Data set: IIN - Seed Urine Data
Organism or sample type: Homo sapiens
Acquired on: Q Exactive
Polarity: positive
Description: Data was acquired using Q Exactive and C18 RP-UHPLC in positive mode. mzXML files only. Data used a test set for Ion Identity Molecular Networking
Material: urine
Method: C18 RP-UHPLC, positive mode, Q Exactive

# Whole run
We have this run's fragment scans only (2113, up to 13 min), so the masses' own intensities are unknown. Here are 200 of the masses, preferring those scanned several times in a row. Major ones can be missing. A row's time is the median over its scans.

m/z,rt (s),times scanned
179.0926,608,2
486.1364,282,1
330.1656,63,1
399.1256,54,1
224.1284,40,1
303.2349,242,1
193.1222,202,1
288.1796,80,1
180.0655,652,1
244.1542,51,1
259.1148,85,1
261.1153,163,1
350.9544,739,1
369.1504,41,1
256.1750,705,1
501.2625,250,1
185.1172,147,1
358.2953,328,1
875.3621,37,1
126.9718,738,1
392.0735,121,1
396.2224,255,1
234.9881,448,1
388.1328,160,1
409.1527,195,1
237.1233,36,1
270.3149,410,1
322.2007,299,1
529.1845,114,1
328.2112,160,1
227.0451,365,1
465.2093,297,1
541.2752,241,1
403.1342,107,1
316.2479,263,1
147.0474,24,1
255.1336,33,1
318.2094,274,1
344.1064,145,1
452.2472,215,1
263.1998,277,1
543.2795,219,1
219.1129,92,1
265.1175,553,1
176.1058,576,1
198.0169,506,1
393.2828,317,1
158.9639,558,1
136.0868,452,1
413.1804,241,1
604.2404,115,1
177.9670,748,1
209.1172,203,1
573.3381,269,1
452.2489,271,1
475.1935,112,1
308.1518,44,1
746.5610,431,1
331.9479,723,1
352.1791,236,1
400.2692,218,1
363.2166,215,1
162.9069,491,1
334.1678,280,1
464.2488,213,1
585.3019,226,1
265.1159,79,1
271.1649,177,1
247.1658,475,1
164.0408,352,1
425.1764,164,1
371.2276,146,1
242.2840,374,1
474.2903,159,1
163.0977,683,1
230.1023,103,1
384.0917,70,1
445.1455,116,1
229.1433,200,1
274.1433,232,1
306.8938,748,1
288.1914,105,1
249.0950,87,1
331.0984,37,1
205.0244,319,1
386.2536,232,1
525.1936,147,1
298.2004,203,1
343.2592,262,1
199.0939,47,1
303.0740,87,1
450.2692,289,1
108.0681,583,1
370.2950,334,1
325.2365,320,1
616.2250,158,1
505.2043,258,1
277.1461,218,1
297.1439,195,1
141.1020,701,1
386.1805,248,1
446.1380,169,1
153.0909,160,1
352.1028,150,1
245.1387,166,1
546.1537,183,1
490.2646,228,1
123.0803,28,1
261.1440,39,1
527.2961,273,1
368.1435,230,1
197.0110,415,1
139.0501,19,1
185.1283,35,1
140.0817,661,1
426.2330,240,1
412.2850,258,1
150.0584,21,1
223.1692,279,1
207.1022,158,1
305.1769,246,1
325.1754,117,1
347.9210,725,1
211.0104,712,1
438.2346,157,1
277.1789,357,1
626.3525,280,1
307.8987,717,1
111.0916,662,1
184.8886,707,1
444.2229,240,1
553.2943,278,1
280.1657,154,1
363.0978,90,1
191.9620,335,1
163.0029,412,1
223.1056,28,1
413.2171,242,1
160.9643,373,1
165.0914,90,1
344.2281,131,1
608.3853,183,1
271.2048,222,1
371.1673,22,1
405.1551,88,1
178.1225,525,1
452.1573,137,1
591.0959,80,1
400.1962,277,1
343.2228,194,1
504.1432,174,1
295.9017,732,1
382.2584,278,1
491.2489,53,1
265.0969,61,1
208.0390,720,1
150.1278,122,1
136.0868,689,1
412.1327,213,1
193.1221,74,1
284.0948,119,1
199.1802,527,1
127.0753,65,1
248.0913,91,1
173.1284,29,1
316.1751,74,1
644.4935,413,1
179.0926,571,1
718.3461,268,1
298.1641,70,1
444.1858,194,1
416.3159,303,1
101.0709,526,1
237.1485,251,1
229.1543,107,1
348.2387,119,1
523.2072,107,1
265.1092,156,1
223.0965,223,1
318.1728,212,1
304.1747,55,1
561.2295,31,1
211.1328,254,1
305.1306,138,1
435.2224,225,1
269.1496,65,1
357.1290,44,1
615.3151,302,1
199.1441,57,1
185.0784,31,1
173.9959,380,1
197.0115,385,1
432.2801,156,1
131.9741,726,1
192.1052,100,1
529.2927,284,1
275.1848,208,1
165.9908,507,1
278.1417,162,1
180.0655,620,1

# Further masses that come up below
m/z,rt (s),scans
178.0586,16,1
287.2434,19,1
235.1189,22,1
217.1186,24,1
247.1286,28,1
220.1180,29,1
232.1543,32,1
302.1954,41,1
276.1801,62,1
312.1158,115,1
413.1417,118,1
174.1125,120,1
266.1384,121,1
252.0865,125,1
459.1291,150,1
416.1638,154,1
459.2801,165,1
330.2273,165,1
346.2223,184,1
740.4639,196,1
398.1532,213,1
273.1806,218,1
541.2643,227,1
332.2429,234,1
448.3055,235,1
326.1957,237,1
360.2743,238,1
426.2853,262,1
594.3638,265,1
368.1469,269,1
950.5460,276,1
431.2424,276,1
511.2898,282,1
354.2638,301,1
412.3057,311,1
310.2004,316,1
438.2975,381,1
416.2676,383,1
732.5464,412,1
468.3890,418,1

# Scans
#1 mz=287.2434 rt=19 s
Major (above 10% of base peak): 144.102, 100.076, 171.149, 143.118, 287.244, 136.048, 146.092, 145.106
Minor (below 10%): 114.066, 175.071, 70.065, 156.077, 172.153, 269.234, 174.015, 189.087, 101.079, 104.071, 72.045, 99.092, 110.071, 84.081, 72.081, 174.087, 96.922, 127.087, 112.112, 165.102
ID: [M+H]+ of C14H30N4O2; best candidate, uncertain: N1,N12-Diacetylspermine, CC(=O)NCCCNCCCCNCCCNC(C)=O. Class: Carboximidic acids and derivatives.
Chance of each structure for C14H30N4O2 [M+H]+: 66% N1,N12-Diacetylspermine, CC(=O)NCCCNCCCCNCCCNC(C)=O; 34% something else
Annotated peaks: 70.065 C4H8N+; 100.076 C5H10NO+ (loss of C9H21N3O); 114.066 C4H8N3O+ (loss of C10H23NO); 143.118 C7H15N2O+ (loss of C7H16N2O); 144.102 C7H14NO2+ (loss of C7H17N3); 146.092 C5H12N3O2+ (loss of C9H19N); 156.077 C6H10N3O2+; 171.149 C9H19N2O+ (loss of C5H12N2O); 287.244 C14H31N4O2+ (precursor)

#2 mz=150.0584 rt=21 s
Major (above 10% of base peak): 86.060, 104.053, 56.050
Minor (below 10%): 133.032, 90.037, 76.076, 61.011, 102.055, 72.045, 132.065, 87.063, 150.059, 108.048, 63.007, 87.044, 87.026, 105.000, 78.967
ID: [M+H]+ of C5H11NO2S; best candidate, uncertain: Methionine, CSCCC(N)C(=O)O.
Chance of each structure for C5H11NO2S [M+H]+: 56% Methionine, CSCCC(N)C(=O)O; 44% something else
Annotated peaks: 56.050 C3H6N+ (loss of C2H6O2S); 61.011 C2H5S+ (loss of C3H7NO2); 76.076 C3H10NO+ (loss of C2H2OS); 86.060 C4H8NO+ (loss of CH4OS); 90.037 C3H8NS+ (loss of C2H4O2); 104.053 C4H10NS+ (loss of CH2O2); 133.032 C5H9O2S+ (loss of NH3); 150.059 C5H12NO2S+ (precursor)

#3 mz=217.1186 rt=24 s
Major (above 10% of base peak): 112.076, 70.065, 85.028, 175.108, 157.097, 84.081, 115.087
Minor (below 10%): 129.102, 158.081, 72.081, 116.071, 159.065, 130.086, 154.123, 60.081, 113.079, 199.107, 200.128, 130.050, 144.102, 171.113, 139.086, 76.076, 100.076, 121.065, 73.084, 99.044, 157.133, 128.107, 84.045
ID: Level 2: 2,5-Bis(acetylamino)pentanoic acid | C9H16N2O4 | [M+H]+ | CC(=O)NCCCC(NC(C)=O)C(=O)O. Belongs to Organic acids and derivatives > Carboxylic acids and derivatives.
Annotated peaks: 60.081 C3H10N+ (loss of C6H7NO4); 70.065 C4H8N+ (loss of C5H9NO4); 72.081 C4H10N+ (loss of C5H7NO4); 84.081 C5H10N+ (loss of C4H7NO4); 85.028 C4H5O2+ (loss of C5H12N2O2); 112.076 C6H10NO+ (loss of C3H7NO3); 115.087 C5H11N2O+ (loss of C4H6O3); 116.071 C5H10NO2+ (loss of C4H7NO2); 121.065 C8H9O+; 128.107 C7H14NO+ (loss of C2H3NO3); 129.102 C6H13N2O+ (loss of C3H4O3); 130.086 C6H12NO2+ (loss of C3H5NO2); 139.086 C7H11N2O+ (loss of C2H6O3); 144.102 C7H14NO2+ (loss of C2H3NO2); 157.097 C7H13N2O2+ (loss of C2H4O2); 158.081 C7H12NO3+ (loss of C2H5NO); 159.065 C7H11O4+ (loss of C2H6N2); 171.113 C8H15N2O2+ (loss of CH2O2); 175.108 C7H15N2O3+ (loss of C2H2O); 199.107 C9H15N2O3+ (loss of H2O)

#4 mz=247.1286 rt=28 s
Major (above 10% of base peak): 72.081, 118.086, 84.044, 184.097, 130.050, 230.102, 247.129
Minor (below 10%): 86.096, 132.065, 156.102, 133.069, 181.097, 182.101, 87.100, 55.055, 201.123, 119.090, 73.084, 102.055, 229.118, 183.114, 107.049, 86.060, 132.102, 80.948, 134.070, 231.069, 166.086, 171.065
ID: [M+H]+ of C10H18N2O5; best candidate, uncertain: gamma-glutamylvaline, CC(C)C(NC(=O)CCC(N)C(=O)O)C(=O)O. Class: Carboxylic acids and derivatives.
Chance of each structure for C10H18N2O5 [M+H]+: 70% gamma-glutamylvaline, CC(C)C(NC(=O)CCC(N)C(=O)O)C(=O)O; 4% 2-amino-5-[[(1S)-1-carboxybutyl]amino]-5-oxopentanoic acid, CCCC(NC(=O)CCC(N)C(=O)O)C(=O)O; 26% something else
Annotated peaks: 72.081 C4H10N+ (loss of C6H9NO5); 84.044 C4H6NO+ (loss of C6H13NO4); 86.096 C5H12N+ (loss of C5H7NO5); 118.086 C5H12NO2+ (loss of C5H7NO3); 130.050 C5H8NO3+ (loss of C5H11NO2); 132.065 C5H10NO3+ (loss of C5H9NO2); 156.102 C8H14NO2+ (loss of C2H5NO3); 181.097 C9H13N2O2+; 184.097 C9H14NO3+ (loss of CH5NO2); 230.102 C10H16NO5+ (loss of NH3); 247.129 C10H19N2O5+ (precursor)

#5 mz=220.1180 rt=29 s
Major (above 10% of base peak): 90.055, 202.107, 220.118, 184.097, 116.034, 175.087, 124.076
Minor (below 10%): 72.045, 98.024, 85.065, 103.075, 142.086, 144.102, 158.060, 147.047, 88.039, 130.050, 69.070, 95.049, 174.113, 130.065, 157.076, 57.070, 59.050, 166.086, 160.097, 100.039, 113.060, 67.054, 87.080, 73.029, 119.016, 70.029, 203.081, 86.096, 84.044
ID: Level 2: pantothenic acid | C9H17NO5 | [M+H]+ | CC(C)(CO)C(O)C(=O)NCCC(=O)O. Class: Organooxygen compounds.
Annotated peaks: 57.070 C4H9+ (loss of C5H9NO5); 59.050 C3H7O+ (loss of C6H11NO4); 67.054 C5H7+ (loss of C4H11NO5); 69.070 C5H9+ (loss of C4H9NO5); 70.029 C3H4NO+ (loss of C6H14O4); 72.045 C3H6NO+ (loss of C6H12O4); 73.029 C3H5O2+ (loss of C6H13NO3); 85.065 C5H9O+ (loss of C4H9NO4); 86.096 C5H12N+ (loss of C4H6O5); 87.080 C5H11O+ (loss of C4H7NO4); 90.055 C3H8NO2+ (loss of C6H10O3); 95.049 C6H7O+; 98.024 C4H4NO2+; 100.039 C4H6NO2+ (loss of C5H12O3); 103.075 C5H11O2+ (loss of C4H7NO3); 113.060 C6H9O2+ (loss of C3H9NO3); 116.034 C4H6NO3+ (loss of C5H12O2); 124.076 C7H10NO+; 142.086 C7H12NO2+ (loss of C2H6O3); 160.097 C7H14NO3+ (loss of C2H4O2); 166.086 C9H12NO2+ (loss of 3 H2O); 174.113 C8H16NO3+ (loss of CH2O2); 184.097 C9H14NO3+ (loss of 2 H2O); 202.107 C9H16NO4+ (loss of H2O); 220.118 C9H18NO5+ (precursor)

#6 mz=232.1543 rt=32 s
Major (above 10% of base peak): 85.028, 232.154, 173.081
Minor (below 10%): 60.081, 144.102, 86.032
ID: [M+H]+ of CAR 4:0, C11H21NO4 (rule-based lipid annotation).
Annotated peaks: 60.081 C3H10N+ (loss of C8H12O4); 85.028 C4H5O2+ (loss of C7H17NO2); 173.081 C8H13O4+ (loss of C3H9N); 232.154 C11H22NO4+ (precursor)

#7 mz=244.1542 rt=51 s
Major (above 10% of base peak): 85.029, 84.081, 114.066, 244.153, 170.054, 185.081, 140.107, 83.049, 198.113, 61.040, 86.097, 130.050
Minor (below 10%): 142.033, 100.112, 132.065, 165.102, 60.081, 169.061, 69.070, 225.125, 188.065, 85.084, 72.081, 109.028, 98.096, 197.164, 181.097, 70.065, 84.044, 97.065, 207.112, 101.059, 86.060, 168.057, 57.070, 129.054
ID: Lipid: CAR 5:1 (C12H21NO4, [M+H]+). The chain is known only by its carbons and double bonds.
Annotated peaks: 60.081 C3H10N+ (loss of C9H12O4); 69.070 C5H9+ (loss of C7H13NO4); 72.081 C4H10N+ (loss of C8H12O4); 83.049 C5H7O+ (loss of C7H15NO3); 84.081 C5H10N+ (loss of C7H12O4); 85.029 C4H5O2+ (loss of C8H17NO2); 86.097 C5H12N+ (loss of C7H10O4); 98.096 C6H12N+ (loss of C6H10O4); 100.112 C6H14N+ (loss of C6H8O4); 109.028 C6H5O2+; 130.050 C5H8NO3+ (loss of C7H14O); 132.065 C5H10NO3+ (loss of C7H12O); 140.107 C8H14NO+ (loss of C4H8O3); 185.081 C9H13O4+ (loss of C3H9N); 198.113 C10H16NO3+ (loss of C2H6O); 244.153 C12H22NO4+ (precursor)

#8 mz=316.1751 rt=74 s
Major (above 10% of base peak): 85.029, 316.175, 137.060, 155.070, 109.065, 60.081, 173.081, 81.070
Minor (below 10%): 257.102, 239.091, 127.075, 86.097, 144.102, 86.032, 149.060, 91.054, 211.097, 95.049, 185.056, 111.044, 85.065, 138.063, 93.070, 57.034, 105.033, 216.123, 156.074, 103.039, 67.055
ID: Lipid: CAR 8:2;O2 (C15H25NO6, [M+H]+). The places of the oxygens and of any double bond are not determined.
Annotated peaks: 60.081 C3H10N+; 81.070 C6H9+; 85.029 C4H5O2+; 86.097 C5H12N+; 109.065 C7H9O+; 127.075 C7H11O2+ (loss of C8H15NO4); 137.060 C8H9O2+ (loss of C7H17NO4); 144.102 C7H14NO2+ (loss of C8H12O4); 149.060 C9H9O2+; 155.070 C8H11O3+ (loss of C7H15NO3); 173.081 C8H13O4+ (loss of C7H13NO2); 239.091 C12H15O5+; 257.102 C12H17O6+ (loss of C3H9N); 316.175 C15H26NO6+ (precursor)

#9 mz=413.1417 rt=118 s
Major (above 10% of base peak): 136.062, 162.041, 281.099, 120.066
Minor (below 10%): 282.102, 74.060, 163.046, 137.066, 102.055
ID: Neutral formula C15H20N6O8 ([M+H]+); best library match N6-Threonylcarbamoyladenosine, SMILES CC(O)C(NC(=O)Nc1ncnc2c1ncn2C1OC(CO)C(O)C1O)C(=O)O. Belongs to Purine nucleosides.
Annotated peaks: 74.060 C3H8NO+; 102.055 C4H8NO2+; 120.066 C4H10NO3+; 136.062 C5H6N5+ protonated adenine; 162.041 C6H4N5O+; 281.099 C10H13N6O4+ (loss of C5H8O4)

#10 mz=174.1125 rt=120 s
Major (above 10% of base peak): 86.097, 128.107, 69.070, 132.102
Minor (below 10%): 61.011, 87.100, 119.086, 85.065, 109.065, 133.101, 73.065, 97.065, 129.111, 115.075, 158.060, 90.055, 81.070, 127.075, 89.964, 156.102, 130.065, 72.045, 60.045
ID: Tentatively N-acetyl-l-leucine, CC(=O)NC(CC(C)C)C(=O)O or a related isomer (C8H15NO3, [M+H]+). Class: Carboxylic acids and derivatives.
Annotated peaks: 69.070 C5H9+ (loss of C3H7NO3); 86.097 C5H12N+ (loss of C3H4O3); 128.107 C7H14NO+ (loss of CH2O2); 132.102 C6H14NO2+ (loss of C2H2O)

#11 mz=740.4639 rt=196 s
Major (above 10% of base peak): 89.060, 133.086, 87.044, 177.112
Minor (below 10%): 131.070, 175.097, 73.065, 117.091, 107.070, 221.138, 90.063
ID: [M+NH4]+ of C32H66O17, probably HO-PEG16-OH, OCCOCCOCCOCCOCCOCCOCCOCCOCCOCCOCCOCCOCCOCCOCCOCCO. Class: Organooxygen compounds.
Chance of each structure for C32H66O17 [M+NH4]+: 84% HO-PEG16-OH, OCCOCCOCCOCCOCCOCCOCCOCCOCCOCCOCCOCCOCCOCCOCCOCCO; 16% something else
Annotated peaks: 87.044 C4H7O2+; 89.060 C4H9O2+; 131.070 C6H11O3+; 133.086 C6H13O3+; 177.112 C8H17O4+

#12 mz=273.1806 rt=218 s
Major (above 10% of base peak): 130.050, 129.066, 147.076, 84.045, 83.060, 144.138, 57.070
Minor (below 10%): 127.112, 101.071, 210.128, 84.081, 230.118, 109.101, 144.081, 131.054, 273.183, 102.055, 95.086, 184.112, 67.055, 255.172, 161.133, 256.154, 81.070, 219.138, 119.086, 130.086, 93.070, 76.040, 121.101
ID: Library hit: CCCCCCCC(=O)NC(CCC(N)=O)C(=O)O; C13H24N2O4; [M+H]+.
Annotated peaks: 57.070 C4H9+; 67.055 C5H7+; 83.060 C4H7N2+ (loss of C9H18O4); 84.045 C4H6NO+ (loss of C9H19NO3); 101.071 C4H9N2O+ (loss of C9H16O3); 102.055 C4H8NO2+ (loss of C9H17NO2); 109.101 C8H13+ (loss of C5H12N2O4); 127.112 C8H15O+ (loss of C5H10N2O3); 129.066 C5H9N2O2+ (loss of C8H16O2); 130.050 C5H8NO3+ (loss of C8H17NO); 144.138 C8H18NO+ (loss of C5H7NO3); 147.076 C5H11N2O3+ (loss of C8H14O); 256.154 C13H22NO4+ (loss of NH3); 273.183 C13H25N2O4+ (precursor)

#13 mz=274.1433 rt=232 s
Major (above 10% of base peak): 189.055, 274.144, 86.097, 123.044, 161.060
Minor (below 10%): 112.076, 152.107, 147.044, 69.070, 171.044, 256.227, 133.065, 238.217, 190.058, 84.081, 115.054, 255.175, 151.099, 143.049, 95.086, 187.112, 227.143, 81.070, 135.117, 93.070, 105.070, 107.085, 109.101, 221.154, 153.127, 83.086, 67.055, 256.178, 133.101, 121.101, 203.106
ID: [M+H]+ of C16H19NO3; best candidate, uncertain: O=C(C=CC=Cc1ccc(O)c(O)c1)N1CCCCC1.
Chance of each structure for C16H19NO3 [M+H]+: 65% O=C(C=CC=Cc1ccc(O)c(O)c1)N1CCCCC1; 35% something else
Annotated peaks: 69.070 C5H9+; 84.081 C5H10N+ (loss of C11H10O3); 86.097 C5H12N+ (loss of C11H8O3); 112.076 C6H10NO+ (loss of C10H10O2); 123.044 C7H7O2+ (loss of C9H13NO); 133.065 C9H9O+ (loss of C7H11NO2); 147.044 C9H7O2+ (loss of C7H13NO); 152.107 C9H14NO+ (loss of C7H6O2); 161.060 C10H9O2+ (loss of C6H11NO); 171.044 C11H7O2+ (loss of C5H13NO); 189.055 C11H9O3+ (loss of C5H11N); 274.144 C16H20NO3+ (precursor)

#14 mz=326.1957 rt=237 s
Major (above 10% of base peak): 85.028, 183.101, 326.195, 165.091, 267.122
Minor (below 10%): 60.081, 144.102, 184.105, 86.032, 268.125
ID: CAR 10:3;O, C17H27NO5, [M+H]+; acylcarnitine by its class-specific fragments. Only the carbons, unsaturation and extra oxygens of the chain are known.
Annotated peaks: 60.081 C3H10N+; 85.028 C4H5O2+; 165.091 C10H13O2+ (loss of C7H15NO3); 183.101 C10H15O3+ (loss of C7H13NO2); 267.122 C14H19O5+ (loss of C3H9N); 326.195 C17H28NO5+ (precursor)

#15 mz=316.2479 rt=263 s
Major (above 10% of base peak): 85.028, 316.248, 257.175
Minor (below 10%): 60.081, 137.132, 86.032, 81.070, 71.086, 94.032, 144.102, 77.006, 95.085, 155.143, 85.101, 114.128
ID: [M+H]+ of CAR 10:0, C17H33NO4; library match, given at the level the spectrum supports. The spectrum gives chain length, not branching or attachment site. Compound class: acylcarnitine.
Annotated peaks: 60.081 C3H10N+; 71.086 C5H11+; 81.070 C6H9+; 85.028 C4H5O2+; 85.101 C6H13+; 95.085 C7H11+; 144.102 C7H14NO2+ (loss of C10H20O2); 155.143 C10H19O+ (loss of C7H15NO3); 257.175 C14H25O4+ (loss of C3H9N); 316.248 C17H34NO4+ (precursor)

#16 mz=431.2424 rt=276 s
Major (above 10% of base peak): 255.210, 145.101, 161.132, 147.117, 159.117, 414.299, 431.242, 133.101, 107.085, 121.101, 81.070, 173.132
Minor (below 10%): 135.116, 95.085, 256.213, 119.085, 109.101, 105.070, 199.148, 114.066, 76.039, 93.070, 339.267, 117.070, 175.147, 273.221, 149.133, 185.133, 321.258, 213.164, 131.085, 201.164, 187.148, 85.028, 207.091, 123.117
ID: Likely Androsterone glucuronide, CC12CCC3C(CCC4CC(OC5OC(C(=O)O)C(O)C(O)C5O)CCC43C)C1CCC2=O or a close isomer (C25H38O8, [M+H-2H2O]+). Class: Steroids and steroid derivatives.
Annotated peaks: 81.070 C6H9+; 85.028 C4H5O2+; 93.070 C7H9+; 95.085 C7H11+; 105.070 C8H9+; 107.085 C8H11+; 109.101 C8H13+; 117.070 C9H9+; 119.085 C9H11+; 121.101 C9H13+; 131.085 C10H11+; 133.101 C10H13+; 135.116 C10H15+; 145.101 C11H13+; 147.117 C11H15+; 149.133 C11H17+; 159.117 C12H15+; 161.132 C12H17+; 173.132 C13H17+; 175.147 C13H19+; 185.133 C14H17+; 187.148 C14H19+; 199.148 C15H19+; 201.164 C15H21+; 213.164 C16H21+; 255.210 C19H27+ (loss of C6H8O6); 273.221 C19H29O+ (loss of C6H6O5); 431.242 C25H35O6+ (precursor)

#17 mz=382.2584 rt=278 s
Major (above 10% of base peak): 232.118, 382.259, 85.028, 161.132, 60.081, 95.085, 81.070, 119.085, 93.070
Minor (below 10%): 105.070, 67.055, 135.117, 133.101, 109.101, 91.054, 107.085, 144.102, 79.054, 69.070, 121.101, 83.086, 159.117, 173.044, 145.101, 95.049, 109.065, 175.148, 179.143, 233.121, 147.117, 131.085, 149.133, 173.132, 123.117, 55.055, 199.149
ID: Lipid: CAR 14:3;O (C21H35NO5, [M+H]+). Only the carbons, unsaturation and extra oxygens of the chain are known.
Annotated peaks: 60.081 C3H10N+; 67.055 C5H7+; 69.070 C5H9+; 79.054 C6H7+; 81.070 C6H9+; 83.086 C6H11+; 85.028 C4H5O2+; 91.054 C7H7+; 93.070 C7H9+; 95.085 C7H11+; 105.070 C8H9+; 107.085 C8H11+; 109.101 C8H13+; 119.085 C9H11+; 121.101 C9H13+; 133.101 C10H13+; 135.117 C10H15+; 144.102 C7H14NO2+; 159.117 C12H15+; 161.132 C12H17+; 173.044 C7H9O5+; 232.118 C10H18NO5+ (loss of C11H18); 382.259 C21H36NO5+ (precursor)

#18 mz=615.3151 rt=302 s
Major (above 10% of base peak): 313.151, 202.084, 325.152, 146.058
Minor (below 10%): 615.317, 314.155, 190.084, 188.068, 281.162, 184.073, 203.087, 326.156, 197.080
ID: [M+Na]+ of C33H44N4O6, probably Urobilinogen, CCC1=C(C)C(Cc2[nH]c(Cc3[nH]c(CC4NC(=O)C(C)=C4CC)c(C)c3CCC(=O)O)c(CCC(=O)O)c2C)NC1=O. Class: Tetrapyrroles and derivatives.
Chance of each structure for C33H44N4O6 [M+Na]+: 74% Urobilinogen, CCC1=C(C)C(Cc2[nH]c(Cc3[nH]c(CC4NC(=O)C(C)=C4CC)c(C)c3CCC(=O)O)c(CCC(=O)O)c2C)NC1=O; 8% CCC1=C(C)C(Cc2[nH]c(Cc3[nH]c(CC4NC(=O)C(CC)=C4C)c(C)c3CCC(=O)O)c(CCC(=O)O)c2C)NC1=O; 18% something else
Annotated peaks: 146.058 C7H9NNaO+; 190.084 C9H13NNaO2+; 202.084 C10H13NNaO2+; 615.317 C33H44N4NaO6+ (precursor)

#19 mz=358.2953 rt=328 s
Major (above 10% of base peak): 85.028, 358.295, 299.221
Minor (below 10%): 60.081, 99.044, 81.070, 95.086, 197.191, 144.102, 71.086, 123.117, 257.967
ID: Level 3: CAR 13:0 | C20H39NO4 | [M+H]+. The spectrum gives chain length, not branching or attachment site.
Annotated peaks: 60.081 C3H10N+; 85.028 C4H5O2+; 99.044 C5H7O2+; 299.221 C17H31O4+ (loss of C3H9N); 358.295 C20H40NO4+ (precursor)

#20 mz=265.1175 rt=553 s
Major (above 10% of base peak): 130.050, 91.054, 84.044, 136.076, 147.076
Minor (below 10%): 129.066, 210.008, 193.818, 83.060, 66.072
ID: Neutral formula C13H16N2O4 ([M+H]+); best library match Phenylacetylglutamine, SMILES C(CC(N)=O)C(NC(=O)Cc1ccccc1)C(=O)O. Class: Organic acids and derivatives > Carboxylic acids and derivatives.
Annotated peaks: 83.060 C4H7N2+ (loss of C9H10O4); 84.044 C4H6NO+ (loss of C9H11NO3); 91.054 C7H7+ benzyl/tropylium; 129.066 C5H9N2O2+ (loss of C8H8O2); 130.050 C5H8NO3+ (loss of C8H9NO); 136.076 C8H10NO+ (loss of C5H7NO3); 147.076 C5H11N2O3+ (loss of C8H6O)

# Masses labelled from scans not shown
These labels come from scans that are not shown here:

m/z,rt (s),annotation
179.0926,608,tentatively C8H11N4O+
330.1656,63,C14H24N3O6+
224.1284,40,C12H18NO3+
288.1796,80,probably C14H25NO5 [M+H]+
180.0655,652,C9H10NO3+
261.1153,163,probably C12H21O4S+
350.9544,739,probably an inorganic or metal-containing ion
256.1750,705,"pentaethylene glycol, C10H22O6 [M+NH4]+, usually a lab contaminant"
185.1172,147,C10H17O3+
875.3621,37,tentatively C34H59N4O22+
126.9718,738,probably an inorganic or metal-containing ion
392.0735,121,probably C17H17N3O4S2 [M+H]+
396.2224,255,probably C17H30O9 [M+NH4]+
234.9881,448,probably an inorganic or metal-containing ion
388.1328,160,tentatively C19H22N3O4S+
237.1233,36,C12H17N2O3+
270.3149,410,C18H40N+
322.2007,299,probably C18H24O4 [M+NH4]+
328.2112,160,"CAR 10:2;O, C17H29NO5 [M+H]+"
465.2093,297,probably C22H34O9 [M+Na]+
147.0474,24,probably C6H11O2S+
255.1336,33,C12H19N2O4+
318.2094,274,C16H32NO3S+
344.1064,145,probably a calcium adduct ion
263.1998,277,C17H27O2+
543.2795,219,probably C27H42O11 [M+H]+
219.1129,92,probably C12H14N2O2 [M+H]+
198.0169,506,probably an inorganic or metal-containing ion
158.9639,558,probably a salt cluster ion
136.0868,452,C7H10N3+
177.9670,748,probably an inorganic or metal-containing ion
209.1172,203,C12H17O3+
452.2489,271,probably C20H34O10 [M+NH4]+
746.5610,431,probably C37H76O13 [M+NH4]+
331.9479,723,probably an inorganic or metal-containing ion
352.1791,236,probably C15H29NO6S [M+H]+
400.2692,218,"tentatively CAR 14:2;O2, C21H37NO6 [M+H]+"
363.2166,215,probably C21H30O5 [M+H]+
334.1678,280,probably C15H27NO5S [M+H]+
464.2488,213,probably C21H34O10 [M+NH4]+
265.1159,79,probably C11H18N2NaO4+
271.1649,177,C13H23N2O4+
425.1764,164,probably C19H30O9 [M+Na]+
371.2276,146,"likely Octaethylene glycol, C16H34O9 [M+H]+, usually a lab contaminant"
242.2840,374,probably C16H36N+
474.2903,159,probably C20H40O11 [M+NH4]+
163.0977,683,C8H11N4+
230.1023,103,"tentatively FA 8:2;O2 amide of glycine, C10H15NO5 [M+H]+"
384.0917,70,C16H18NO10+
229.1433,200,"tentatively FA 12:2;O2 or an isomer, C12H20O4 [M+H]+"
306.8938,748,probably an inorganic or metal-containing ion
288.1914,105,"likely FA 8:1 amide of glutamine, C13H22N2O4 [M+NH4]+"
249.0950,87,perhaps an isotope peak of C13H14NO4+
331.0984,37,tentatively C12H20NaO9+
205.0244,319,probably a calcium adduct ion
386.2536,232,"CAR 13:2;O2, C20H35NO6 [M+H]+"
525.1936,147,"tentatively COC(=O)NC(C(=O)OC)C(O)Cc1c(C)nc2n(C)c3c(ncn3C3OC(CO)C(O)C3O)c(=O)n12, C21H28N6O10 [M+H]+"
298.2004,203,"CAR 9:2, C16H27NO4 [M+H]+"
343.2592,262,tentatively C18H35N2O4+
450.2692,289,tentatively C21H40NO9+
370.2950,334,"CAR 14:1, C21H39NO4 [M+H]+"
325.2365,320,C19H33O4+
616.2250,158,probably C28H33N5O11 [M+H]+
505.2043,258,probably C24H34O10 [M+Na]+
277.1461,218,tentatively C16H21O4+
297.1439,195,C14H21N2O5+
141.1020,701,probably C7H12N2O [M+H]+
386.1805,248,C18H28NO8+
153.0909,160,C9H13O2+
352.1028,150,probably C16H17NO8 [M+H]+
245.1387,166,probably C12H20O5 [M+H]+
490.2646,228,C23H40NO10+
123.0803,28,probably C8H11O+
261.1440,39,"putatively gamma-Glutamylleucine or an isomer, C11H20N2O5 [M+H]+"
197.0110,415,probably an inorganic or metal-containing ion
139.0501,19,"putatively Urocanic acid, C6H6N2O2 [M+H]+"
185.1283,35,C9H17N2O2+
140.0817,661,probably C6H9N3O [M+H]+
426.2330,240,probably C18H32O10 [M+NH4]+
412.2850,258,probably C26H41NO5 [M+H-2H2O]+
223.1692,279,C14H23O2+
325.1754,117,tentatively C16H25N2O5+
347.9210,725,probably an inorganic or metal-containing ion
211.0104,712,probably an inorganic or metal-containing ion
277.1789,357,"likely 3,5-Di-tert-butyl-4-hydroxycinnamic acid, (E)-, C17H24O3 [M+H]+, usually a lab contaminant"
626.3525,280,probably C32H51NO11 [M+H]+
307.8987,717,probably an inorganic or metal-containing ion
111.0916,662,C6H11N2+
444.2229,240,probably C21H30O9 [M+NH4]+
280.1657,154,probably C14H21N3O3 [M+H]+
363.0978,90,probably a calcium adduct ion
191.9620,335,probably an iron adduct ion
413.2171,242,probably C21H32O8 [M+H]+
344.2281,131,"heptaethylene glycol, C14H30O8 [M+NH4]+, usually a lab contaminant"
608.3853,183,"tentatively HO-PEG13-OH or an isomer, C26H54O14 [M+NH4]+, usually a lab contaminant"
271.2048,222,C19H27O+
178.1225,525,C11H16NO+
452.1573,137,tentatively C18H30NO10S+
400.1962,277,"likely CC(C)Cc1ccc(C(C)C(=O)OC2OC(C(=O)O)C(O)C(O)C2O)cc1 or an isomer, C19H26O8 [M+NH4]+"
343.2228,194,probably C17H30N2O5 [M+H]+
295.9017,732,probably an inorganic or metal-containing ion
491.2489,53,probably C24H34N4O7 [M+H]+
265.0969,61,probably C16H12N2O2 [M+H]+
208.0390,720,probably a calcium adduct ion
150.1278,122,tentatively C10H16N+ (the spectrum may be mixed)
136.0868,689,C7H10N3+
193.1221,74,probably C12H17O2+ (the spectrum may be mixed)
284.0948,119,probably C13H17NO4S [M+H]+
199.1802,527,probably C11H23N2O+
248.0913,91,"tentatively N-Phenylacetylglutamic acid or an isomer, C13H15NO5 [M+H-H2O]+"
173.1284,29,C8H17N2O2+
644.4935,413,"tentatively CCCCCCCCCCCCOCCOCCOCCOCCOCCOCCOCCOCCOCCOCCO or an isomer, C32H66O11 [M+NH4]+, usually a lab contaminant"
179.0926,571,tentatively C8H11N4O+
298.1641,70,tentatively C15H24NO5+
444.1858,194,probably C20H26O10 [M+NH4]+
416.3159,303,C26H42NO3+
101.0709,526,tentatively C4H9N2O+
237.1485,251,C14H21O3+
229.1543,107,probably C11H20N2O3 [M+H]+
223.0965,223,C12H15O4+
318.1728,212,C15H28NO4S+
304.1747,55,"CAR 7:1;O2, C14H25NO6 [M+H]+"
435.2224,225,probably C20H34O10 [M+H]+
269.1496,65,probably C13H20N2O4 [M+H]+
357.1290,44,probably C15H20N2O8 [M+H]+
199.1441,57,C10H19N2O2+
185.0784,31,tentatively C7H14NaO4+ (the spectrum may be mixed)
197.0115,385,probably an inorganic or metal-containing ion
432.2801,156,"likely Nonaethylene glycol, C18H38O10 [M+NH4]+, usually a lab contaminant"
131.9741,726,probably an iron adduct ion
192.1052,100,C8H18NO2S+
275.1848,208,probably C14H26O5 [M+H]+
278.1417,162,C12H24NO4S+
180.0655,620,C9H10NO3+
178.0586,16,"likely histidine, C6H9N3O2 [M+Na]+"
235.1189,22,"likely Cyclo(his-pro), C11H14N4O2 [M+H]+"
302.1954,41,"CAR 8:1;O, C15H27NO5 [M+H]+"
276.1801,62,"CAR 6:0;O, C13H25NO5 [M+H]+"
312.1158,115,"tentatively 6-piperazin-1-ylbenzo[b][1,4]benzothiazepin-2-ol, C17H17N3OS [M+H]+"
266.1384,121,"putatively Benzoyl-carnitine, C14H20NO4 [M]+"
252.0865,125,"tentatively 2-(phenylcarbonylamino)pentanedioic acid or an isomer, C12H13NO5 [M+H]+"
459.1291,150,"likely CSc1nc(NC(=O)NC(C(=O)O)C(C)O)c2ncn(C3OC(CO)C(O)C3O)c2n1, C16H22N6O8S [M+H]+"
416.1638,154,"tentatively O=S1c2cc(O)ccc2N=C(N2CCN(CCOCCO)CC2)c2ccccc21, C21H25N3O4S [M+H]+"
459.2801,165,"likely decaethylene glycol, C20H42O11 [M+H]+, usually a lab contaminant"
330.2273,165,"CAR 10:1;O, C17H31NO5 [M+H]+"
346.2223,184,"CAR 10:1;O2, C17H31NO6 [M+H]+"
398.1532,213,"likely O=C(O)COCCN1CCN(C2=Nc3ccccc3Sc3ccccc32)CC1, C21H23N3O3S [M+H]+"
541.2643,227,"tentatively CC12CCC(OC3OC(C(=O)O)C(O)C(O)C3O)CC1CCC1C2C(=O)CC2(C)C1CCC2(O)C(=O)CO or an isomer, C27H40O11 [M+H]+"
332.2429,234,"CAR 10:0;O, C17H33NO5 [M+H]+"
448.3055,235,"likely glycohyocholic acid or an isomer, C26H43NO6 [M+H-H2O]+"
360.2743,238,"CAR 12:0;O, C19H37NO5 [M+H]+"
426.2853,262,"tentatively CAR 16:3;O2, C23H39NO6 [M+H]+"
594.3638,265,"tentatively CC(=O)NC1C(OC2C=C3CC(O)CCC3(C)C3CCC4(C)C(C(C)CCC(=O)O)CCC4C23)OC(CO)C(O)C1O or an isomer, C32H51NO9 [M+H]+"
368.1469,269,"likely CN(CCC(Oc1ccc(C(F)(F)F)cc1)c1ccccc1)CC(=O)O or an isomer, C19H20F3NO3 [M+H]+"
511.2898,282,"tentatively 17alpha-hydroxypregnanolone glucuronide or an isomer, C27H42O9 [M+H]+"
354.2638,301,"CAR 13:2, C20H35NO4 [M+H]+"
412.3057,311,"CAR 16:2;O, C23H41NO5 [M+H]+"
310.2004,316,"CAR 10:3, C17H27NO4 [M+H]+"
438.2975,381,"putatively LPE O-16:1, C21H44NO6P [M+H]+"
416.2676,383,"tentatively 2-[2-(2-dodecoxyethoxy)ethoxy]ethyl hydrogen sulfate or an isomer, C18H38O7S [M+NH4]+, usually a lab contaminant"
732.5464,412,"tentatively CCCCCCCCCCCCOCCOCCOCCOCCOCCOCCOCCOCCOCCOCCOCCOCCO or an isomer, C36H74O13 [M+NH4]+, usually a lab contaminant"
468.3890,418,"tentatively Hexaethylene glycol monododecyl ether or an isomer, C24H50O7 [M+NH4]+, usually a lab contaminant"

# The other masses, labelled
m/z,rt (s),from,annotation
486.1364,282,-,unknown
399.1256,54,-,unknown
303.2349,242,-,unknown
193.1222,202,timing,probably [M+H-2H2O]+ of the molecule that gives 229.1433 (tentatively FA 12:2;O2 or an isomer)
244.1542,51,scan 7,"CAR 5:1, C12H21NO4 [M+H]+"
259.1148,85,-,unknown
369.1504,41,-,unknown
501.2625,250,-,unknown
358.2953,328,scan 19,"CAR 13:0, C20H39NO4 [M+H]+"
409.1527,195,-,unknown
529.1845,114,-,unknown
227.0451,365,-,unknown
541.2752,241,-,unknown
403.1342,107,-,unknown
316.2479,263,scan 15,"putatively CAR 10:0, C17H33NO4 [M+H]+"
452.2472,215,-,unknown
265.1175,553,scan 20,"putatively Phenylacetylglutamine, C13H16N2O4 [M+H]+"
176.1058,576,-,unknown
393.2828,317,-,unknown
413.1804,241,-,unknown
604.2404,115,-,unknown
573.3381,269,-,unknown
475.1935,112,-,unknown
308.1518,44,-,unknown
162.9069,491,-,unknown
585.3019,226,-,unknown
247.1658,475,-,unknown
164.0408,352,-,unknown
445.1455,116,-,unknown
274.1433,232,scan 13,"tentatively O=C(C=CC=Cc1ccc(O)c(O)c1)N1CCCCC1, C16H19NO3 [M+H]+"
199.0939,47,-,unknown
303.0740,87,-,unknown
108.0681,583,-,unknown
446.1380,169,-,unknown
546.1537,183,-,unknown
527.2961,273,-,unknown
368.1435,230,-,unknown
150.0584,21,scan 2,"tentatively Methionine, C5H11NO2S [M+H]+"
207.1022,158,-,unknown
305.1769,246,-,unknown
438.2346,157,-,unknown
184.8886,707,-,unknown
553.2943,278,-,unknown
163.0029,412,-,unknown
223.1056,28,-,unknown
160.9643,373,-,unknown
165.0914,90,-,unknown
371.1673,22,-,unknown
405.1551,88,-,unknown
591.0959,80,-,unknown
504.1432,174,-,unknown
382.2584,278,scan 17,"CAR 14:3;O, C21H35NO5 [M+H]+"
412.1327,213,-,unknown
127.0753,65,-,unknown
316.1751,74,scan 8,"CAR 8:2;O2, C15H25NO6 [M+H]+"
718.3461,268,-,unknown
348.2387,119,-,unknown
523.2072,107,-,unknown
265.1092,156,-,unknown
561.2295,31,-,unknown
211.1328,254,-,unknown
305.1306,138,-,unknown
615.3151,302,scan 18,"likely Urobilinogen, C33H44N4O6 [M+Na]+"
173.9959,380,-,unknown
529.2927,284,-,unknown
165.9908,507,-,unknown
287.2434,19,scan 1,"tentatively N1,N12-Diacetylspermine, C14H30N4O2 [M+H]+"
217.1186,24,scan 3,"putatively 2,5-Bis(acetylamino)pentanoic acid, C9H16N2O4 [M+H]+"
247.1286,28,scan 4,"tentatively gamma-glutamylvaline, C10H18N2O5 [M+H]+"
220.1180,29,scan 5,"putatively pantothenic acid, C9H17NO5 [M+H]+"
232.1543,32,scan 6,"CAR 4:0, C11H21NO4 [M+H]+"
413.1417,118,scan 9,"putatively N6-Threonylcarbamoyladenosine, C15H20N6O8 [M+H]+"
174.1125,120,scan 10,"tentatively N-acetyl-l-leucine or an isomer, C8H15NO3 [M+H]+"
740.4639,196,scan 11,"likely HO-PEG16-OH, C32H66O17 [M+NH4]+, usually a lab contaminant"
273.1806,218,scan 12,"putatively CCCCCCCC(=O)NC(CCC(N)=O)C(=O)O, C13H24N2O4 [M+H]+"
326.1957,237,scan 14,"CAR 10:3;O, C17H27NO5 [M+H]+"
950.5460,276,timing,probably [2M+NH4]+ of the molecule that gives 431.2424 (likely Androsterone glucuronide or an isomer)
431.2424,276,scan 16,"likely Androsterone glucuronide or an isomer, C25H38O8 [M+H-2H2O]+"

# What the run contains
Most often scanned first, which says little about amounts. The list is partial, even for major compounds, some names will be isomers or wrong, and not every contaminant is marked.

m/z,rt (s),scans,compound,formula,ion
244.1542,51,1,CAR 5:1,C12H21NO4,[M+H]+
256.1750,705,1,"pentaethylene glycol, usually a lab contaminant",C10H22O6,[M+NH4]+
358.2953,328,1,CAR 13:0,C20H39NO4,[M+H]+
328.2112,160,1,CAR 10:2;O,C17H29NO5,[M+H]+
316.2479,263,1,putatively CAR 10:0,C17H33NO4,[M+H]+
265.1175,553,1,putatively Phenylacetylglutamine,C13H16N2O4,[M+H]+
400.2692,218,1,tentatively CAR 14:2;O2,C21H37NO6,[M+H]+
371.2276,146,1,"likely Octaethylene glycol, usually a lab contaminant",C16H34O9,[M+H]+
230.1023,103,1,tentatively FA 8:2;O2 amide of glycine,C10H15NO5,[M+H]+
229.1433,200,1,tentatively FA 12:2;O2 or an isomer,C12H20O4,[M+H]+
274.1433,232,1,tentatively O=C(C=CC=Cc1ccc(O)c(O)c1)N1CCCCC1,C16H19NO3,[M+H]+
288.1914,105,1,likely FA 8:1 amide of glutamine,C13H22N2O4,[M+NH4]+
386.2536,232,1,CAR 13:2;O2,C20H35NO6,[M+H]+
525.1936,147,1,tentatively COC(=O)NC(C(=O)OC)C(O)Cc1c(C)nc2n(C)c3c(ncn3C3OC(CO)C(O)C3O)c(=O)n12,C21H28N6O10,[M+H]+
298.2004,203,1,CAR 9:2,C16H27NO4,[M+H]+
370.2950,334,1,CAR 14:1,C21H39NO4,[M+H]+
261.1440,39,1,putatively gamma-Glutamylleucine or an isomer,C11H20N2O5,[M+H]+
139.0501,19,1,putatively Urocanic acid,C6H6N2O2,[M+H]+
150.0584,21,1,tentatively Methionine,C5H11NO2S,[M+H]+
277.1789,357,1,"likely 3,5-Di-tert-butyl-4-hydroxycinnamic acid, (E)-, usually a lab contaminant",C17H24O3,[M+H]+
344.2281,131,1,"heptaethylene glycol, usually a lab contaminant",C14H30O8,[M+NH4]+
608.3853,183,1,"tentatively HO-PEG13-OH or an isomer, usually a lab contaminant",C26H54O14,[M+NH4]+
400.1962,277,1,likely CC(C)Cc1ccc(C(C)C(=O)OC2OC(C(=O)O)C(O)C(O)C2O)cc1 or an isomer,C19H26O8,[M+NH4]+
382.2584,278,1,CAR 14:3;O,C21H35NO5,[M+H]+
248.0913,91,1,tentatively N-Phenylacetylglutamic acid or an isomer,C13H15NO5,[M+H-H2O]+
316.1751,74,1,CAR 8:2;O2,C15H25NO6,[M+H]+
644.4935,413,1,"tentatively CCCCCCCCCCCCOCCOCCOCCOCCOCCOCCOCCOCCOCCOCCO or an isomer, usually a lab contaminant",C32H66O11,[M+NH4]+
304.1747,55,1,CAR 7:1;O2,C14H25NO6,[M+H]+
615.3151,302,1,likely Urobilinogen,C33H44N4O6,[M+Na]+
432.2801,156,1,"likely Nonaethylene glycol, usually a lab contaminant",C18H38O10,[M+NH4]+
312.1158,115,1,"tentatively 6-piperazin-1-ylbenzo[b][1,4]benzothiazepin-2-ol",C17H17N3OS,[M+H]+
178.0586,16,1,likely histidine,C6H9N3O2,[M+Na]+
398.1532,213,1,likely O=C(O)COCCN1CCN(C2=Nc3ccccc3Sc3ccccc32)CC1,C21H23N3O3S,[M+H]+
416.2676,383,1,"tentatively 2-[2-(2-dodecoxyethoxy)ethoxy]ethyl hydrogen sulfate or an isomer, usually a lab contaminant",C18H38O7S,[M+NH4]+
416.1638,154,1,tentatively O=S1c2cc(O)ccc2N=C(N2CCN(CCOCCO)CC2)c2ccccc21,C21H25N3O4S,[M+H]+
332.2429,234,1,CAR 10:0;O,C17H33NO5,[M+H]+
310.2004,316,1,CAR 10:3,C17H27NO4,[M+H]+
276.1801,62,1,CAR 6:0;O,C13H25NO5,[M+H]+
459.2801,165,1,"likely decaethylene glycol, usually a lab contaminant",C20H42O11,[M+H]+
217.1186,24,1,"putatively 2,5-Bis(acetylamino)pentanoic acid",C9H16N2O4,[M+H]+
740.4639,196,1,"likely HO-PEG16-OH, usually a lab contaminant",C32H66O17,[M+NH4]+
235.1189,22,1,likely Cyclo(his-pro),C11H14N4O2,[M+H]+
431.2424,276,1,likely Androsterone glucuronide or an isomer,C25H38O8,[M+H-2H2O]+
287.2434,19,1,"tentatively N1,N12-Diacetylspermine",C14H30N4O2,[M+H]+
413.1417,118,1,putatively N6-Threonylcarbamoyladenosine,C15H20N6O8,[M+H]+
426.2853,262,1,tentatively CAR 16:3;O2,C23H39NO6,[M+H]+
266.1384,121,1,putatively Benzoyl-carnitine,C14H20NO4,[M]+
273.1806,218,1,putatively CCCCCCCC(=O)NC(CCC(N)=O)C(=O)O,C13H24N2O4,[M+H]+
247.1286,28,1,tentatively gamma-glutamylvaline,C10H18N2O5,[M+H]+
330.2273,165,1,CAR 10:1;O,C17H31NO5,[M+H]+
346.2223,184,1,CAR 10:1;O2,C17H31NO6,[M+H]+
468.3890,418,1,"tentatively Hexaethylene glycol monododecyl ether or an isomer, usually a lab contaminant",C24H50O7,[M+NH4]+
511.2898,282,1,tentatively 17alpha-hydroxypregnanolone glucuronide or an isomer,C27H42O9,[M+H]+
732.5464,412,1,"tentatively CCCCCCCCCCCCOCCOCCOCCOCCOCCOCCOCCOCCOCCOCCOCCOCCO or an isomer, usually a lab contaminant",C36H74O13,[M+NH4]+
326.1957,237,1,CAR 10:3;O,C17H27NO5,[M+H]+
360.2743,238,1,CAR 12:0;O,C19H37NO5,[M+H]+
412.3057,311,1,CAR 16:2;O,C23H41NO5,[M+H]+
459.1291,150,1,likely CSc1nc(NC(=O)NC(C(=O)O)C(C)O)c2ncn(C3OC(CO)C(O)C3O)c2n1,C16H22N6O8S,[M+H]+
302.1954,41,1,CAR 8:1;O,C15H27NO5,[M+H]+
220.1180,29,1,putatively pantothenic acid,C9H17NO5,[M+H]+
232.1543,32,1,CAR 4:0,C11H21NO4,[M+H]+
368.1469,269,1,likely CN(CCC(Oc1ccc(C(F)(F)F)cc1)c1ccccc1)CC(=O)O or an isomer,C19H20F3NO3,[M+H]+
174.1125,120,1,tentatively N-acetyl-l-leucine or an isomer,C8H15NO3,[M+H]+
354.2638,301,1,CAR 13:2,C20H35NO4,[M+H]+
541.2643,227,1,tentatively CC12CCC(OC3OC(C(=O)O)C(O)C(O)C3O)CC1CCC1C2C(=O)CC2(C)C1CCC2(O)C(=O)CO or an isomer,C27H40O11,[M+H]+
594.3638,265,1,tentatively CC(=O)NC1C(OC2C=C3CC(O)CCC3(C)C3CCC4(C)C(C(C)CCC(=O)O)CCC4C23)OC(CO)C(O)C1O or an isomer,C32H51NO9,[M+H]+
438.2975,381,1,putatively LPE O-16:1,C21H44NO6P,[M+H]+
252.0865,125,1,tentatively 2-(phenylcarbonylamino)pentanedioic acid or an isomer,C12H13NO5,[M+H]+
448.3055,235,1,likely glycohyocholic acid or an isomer,C26H43NO6,[M+H-H2O]+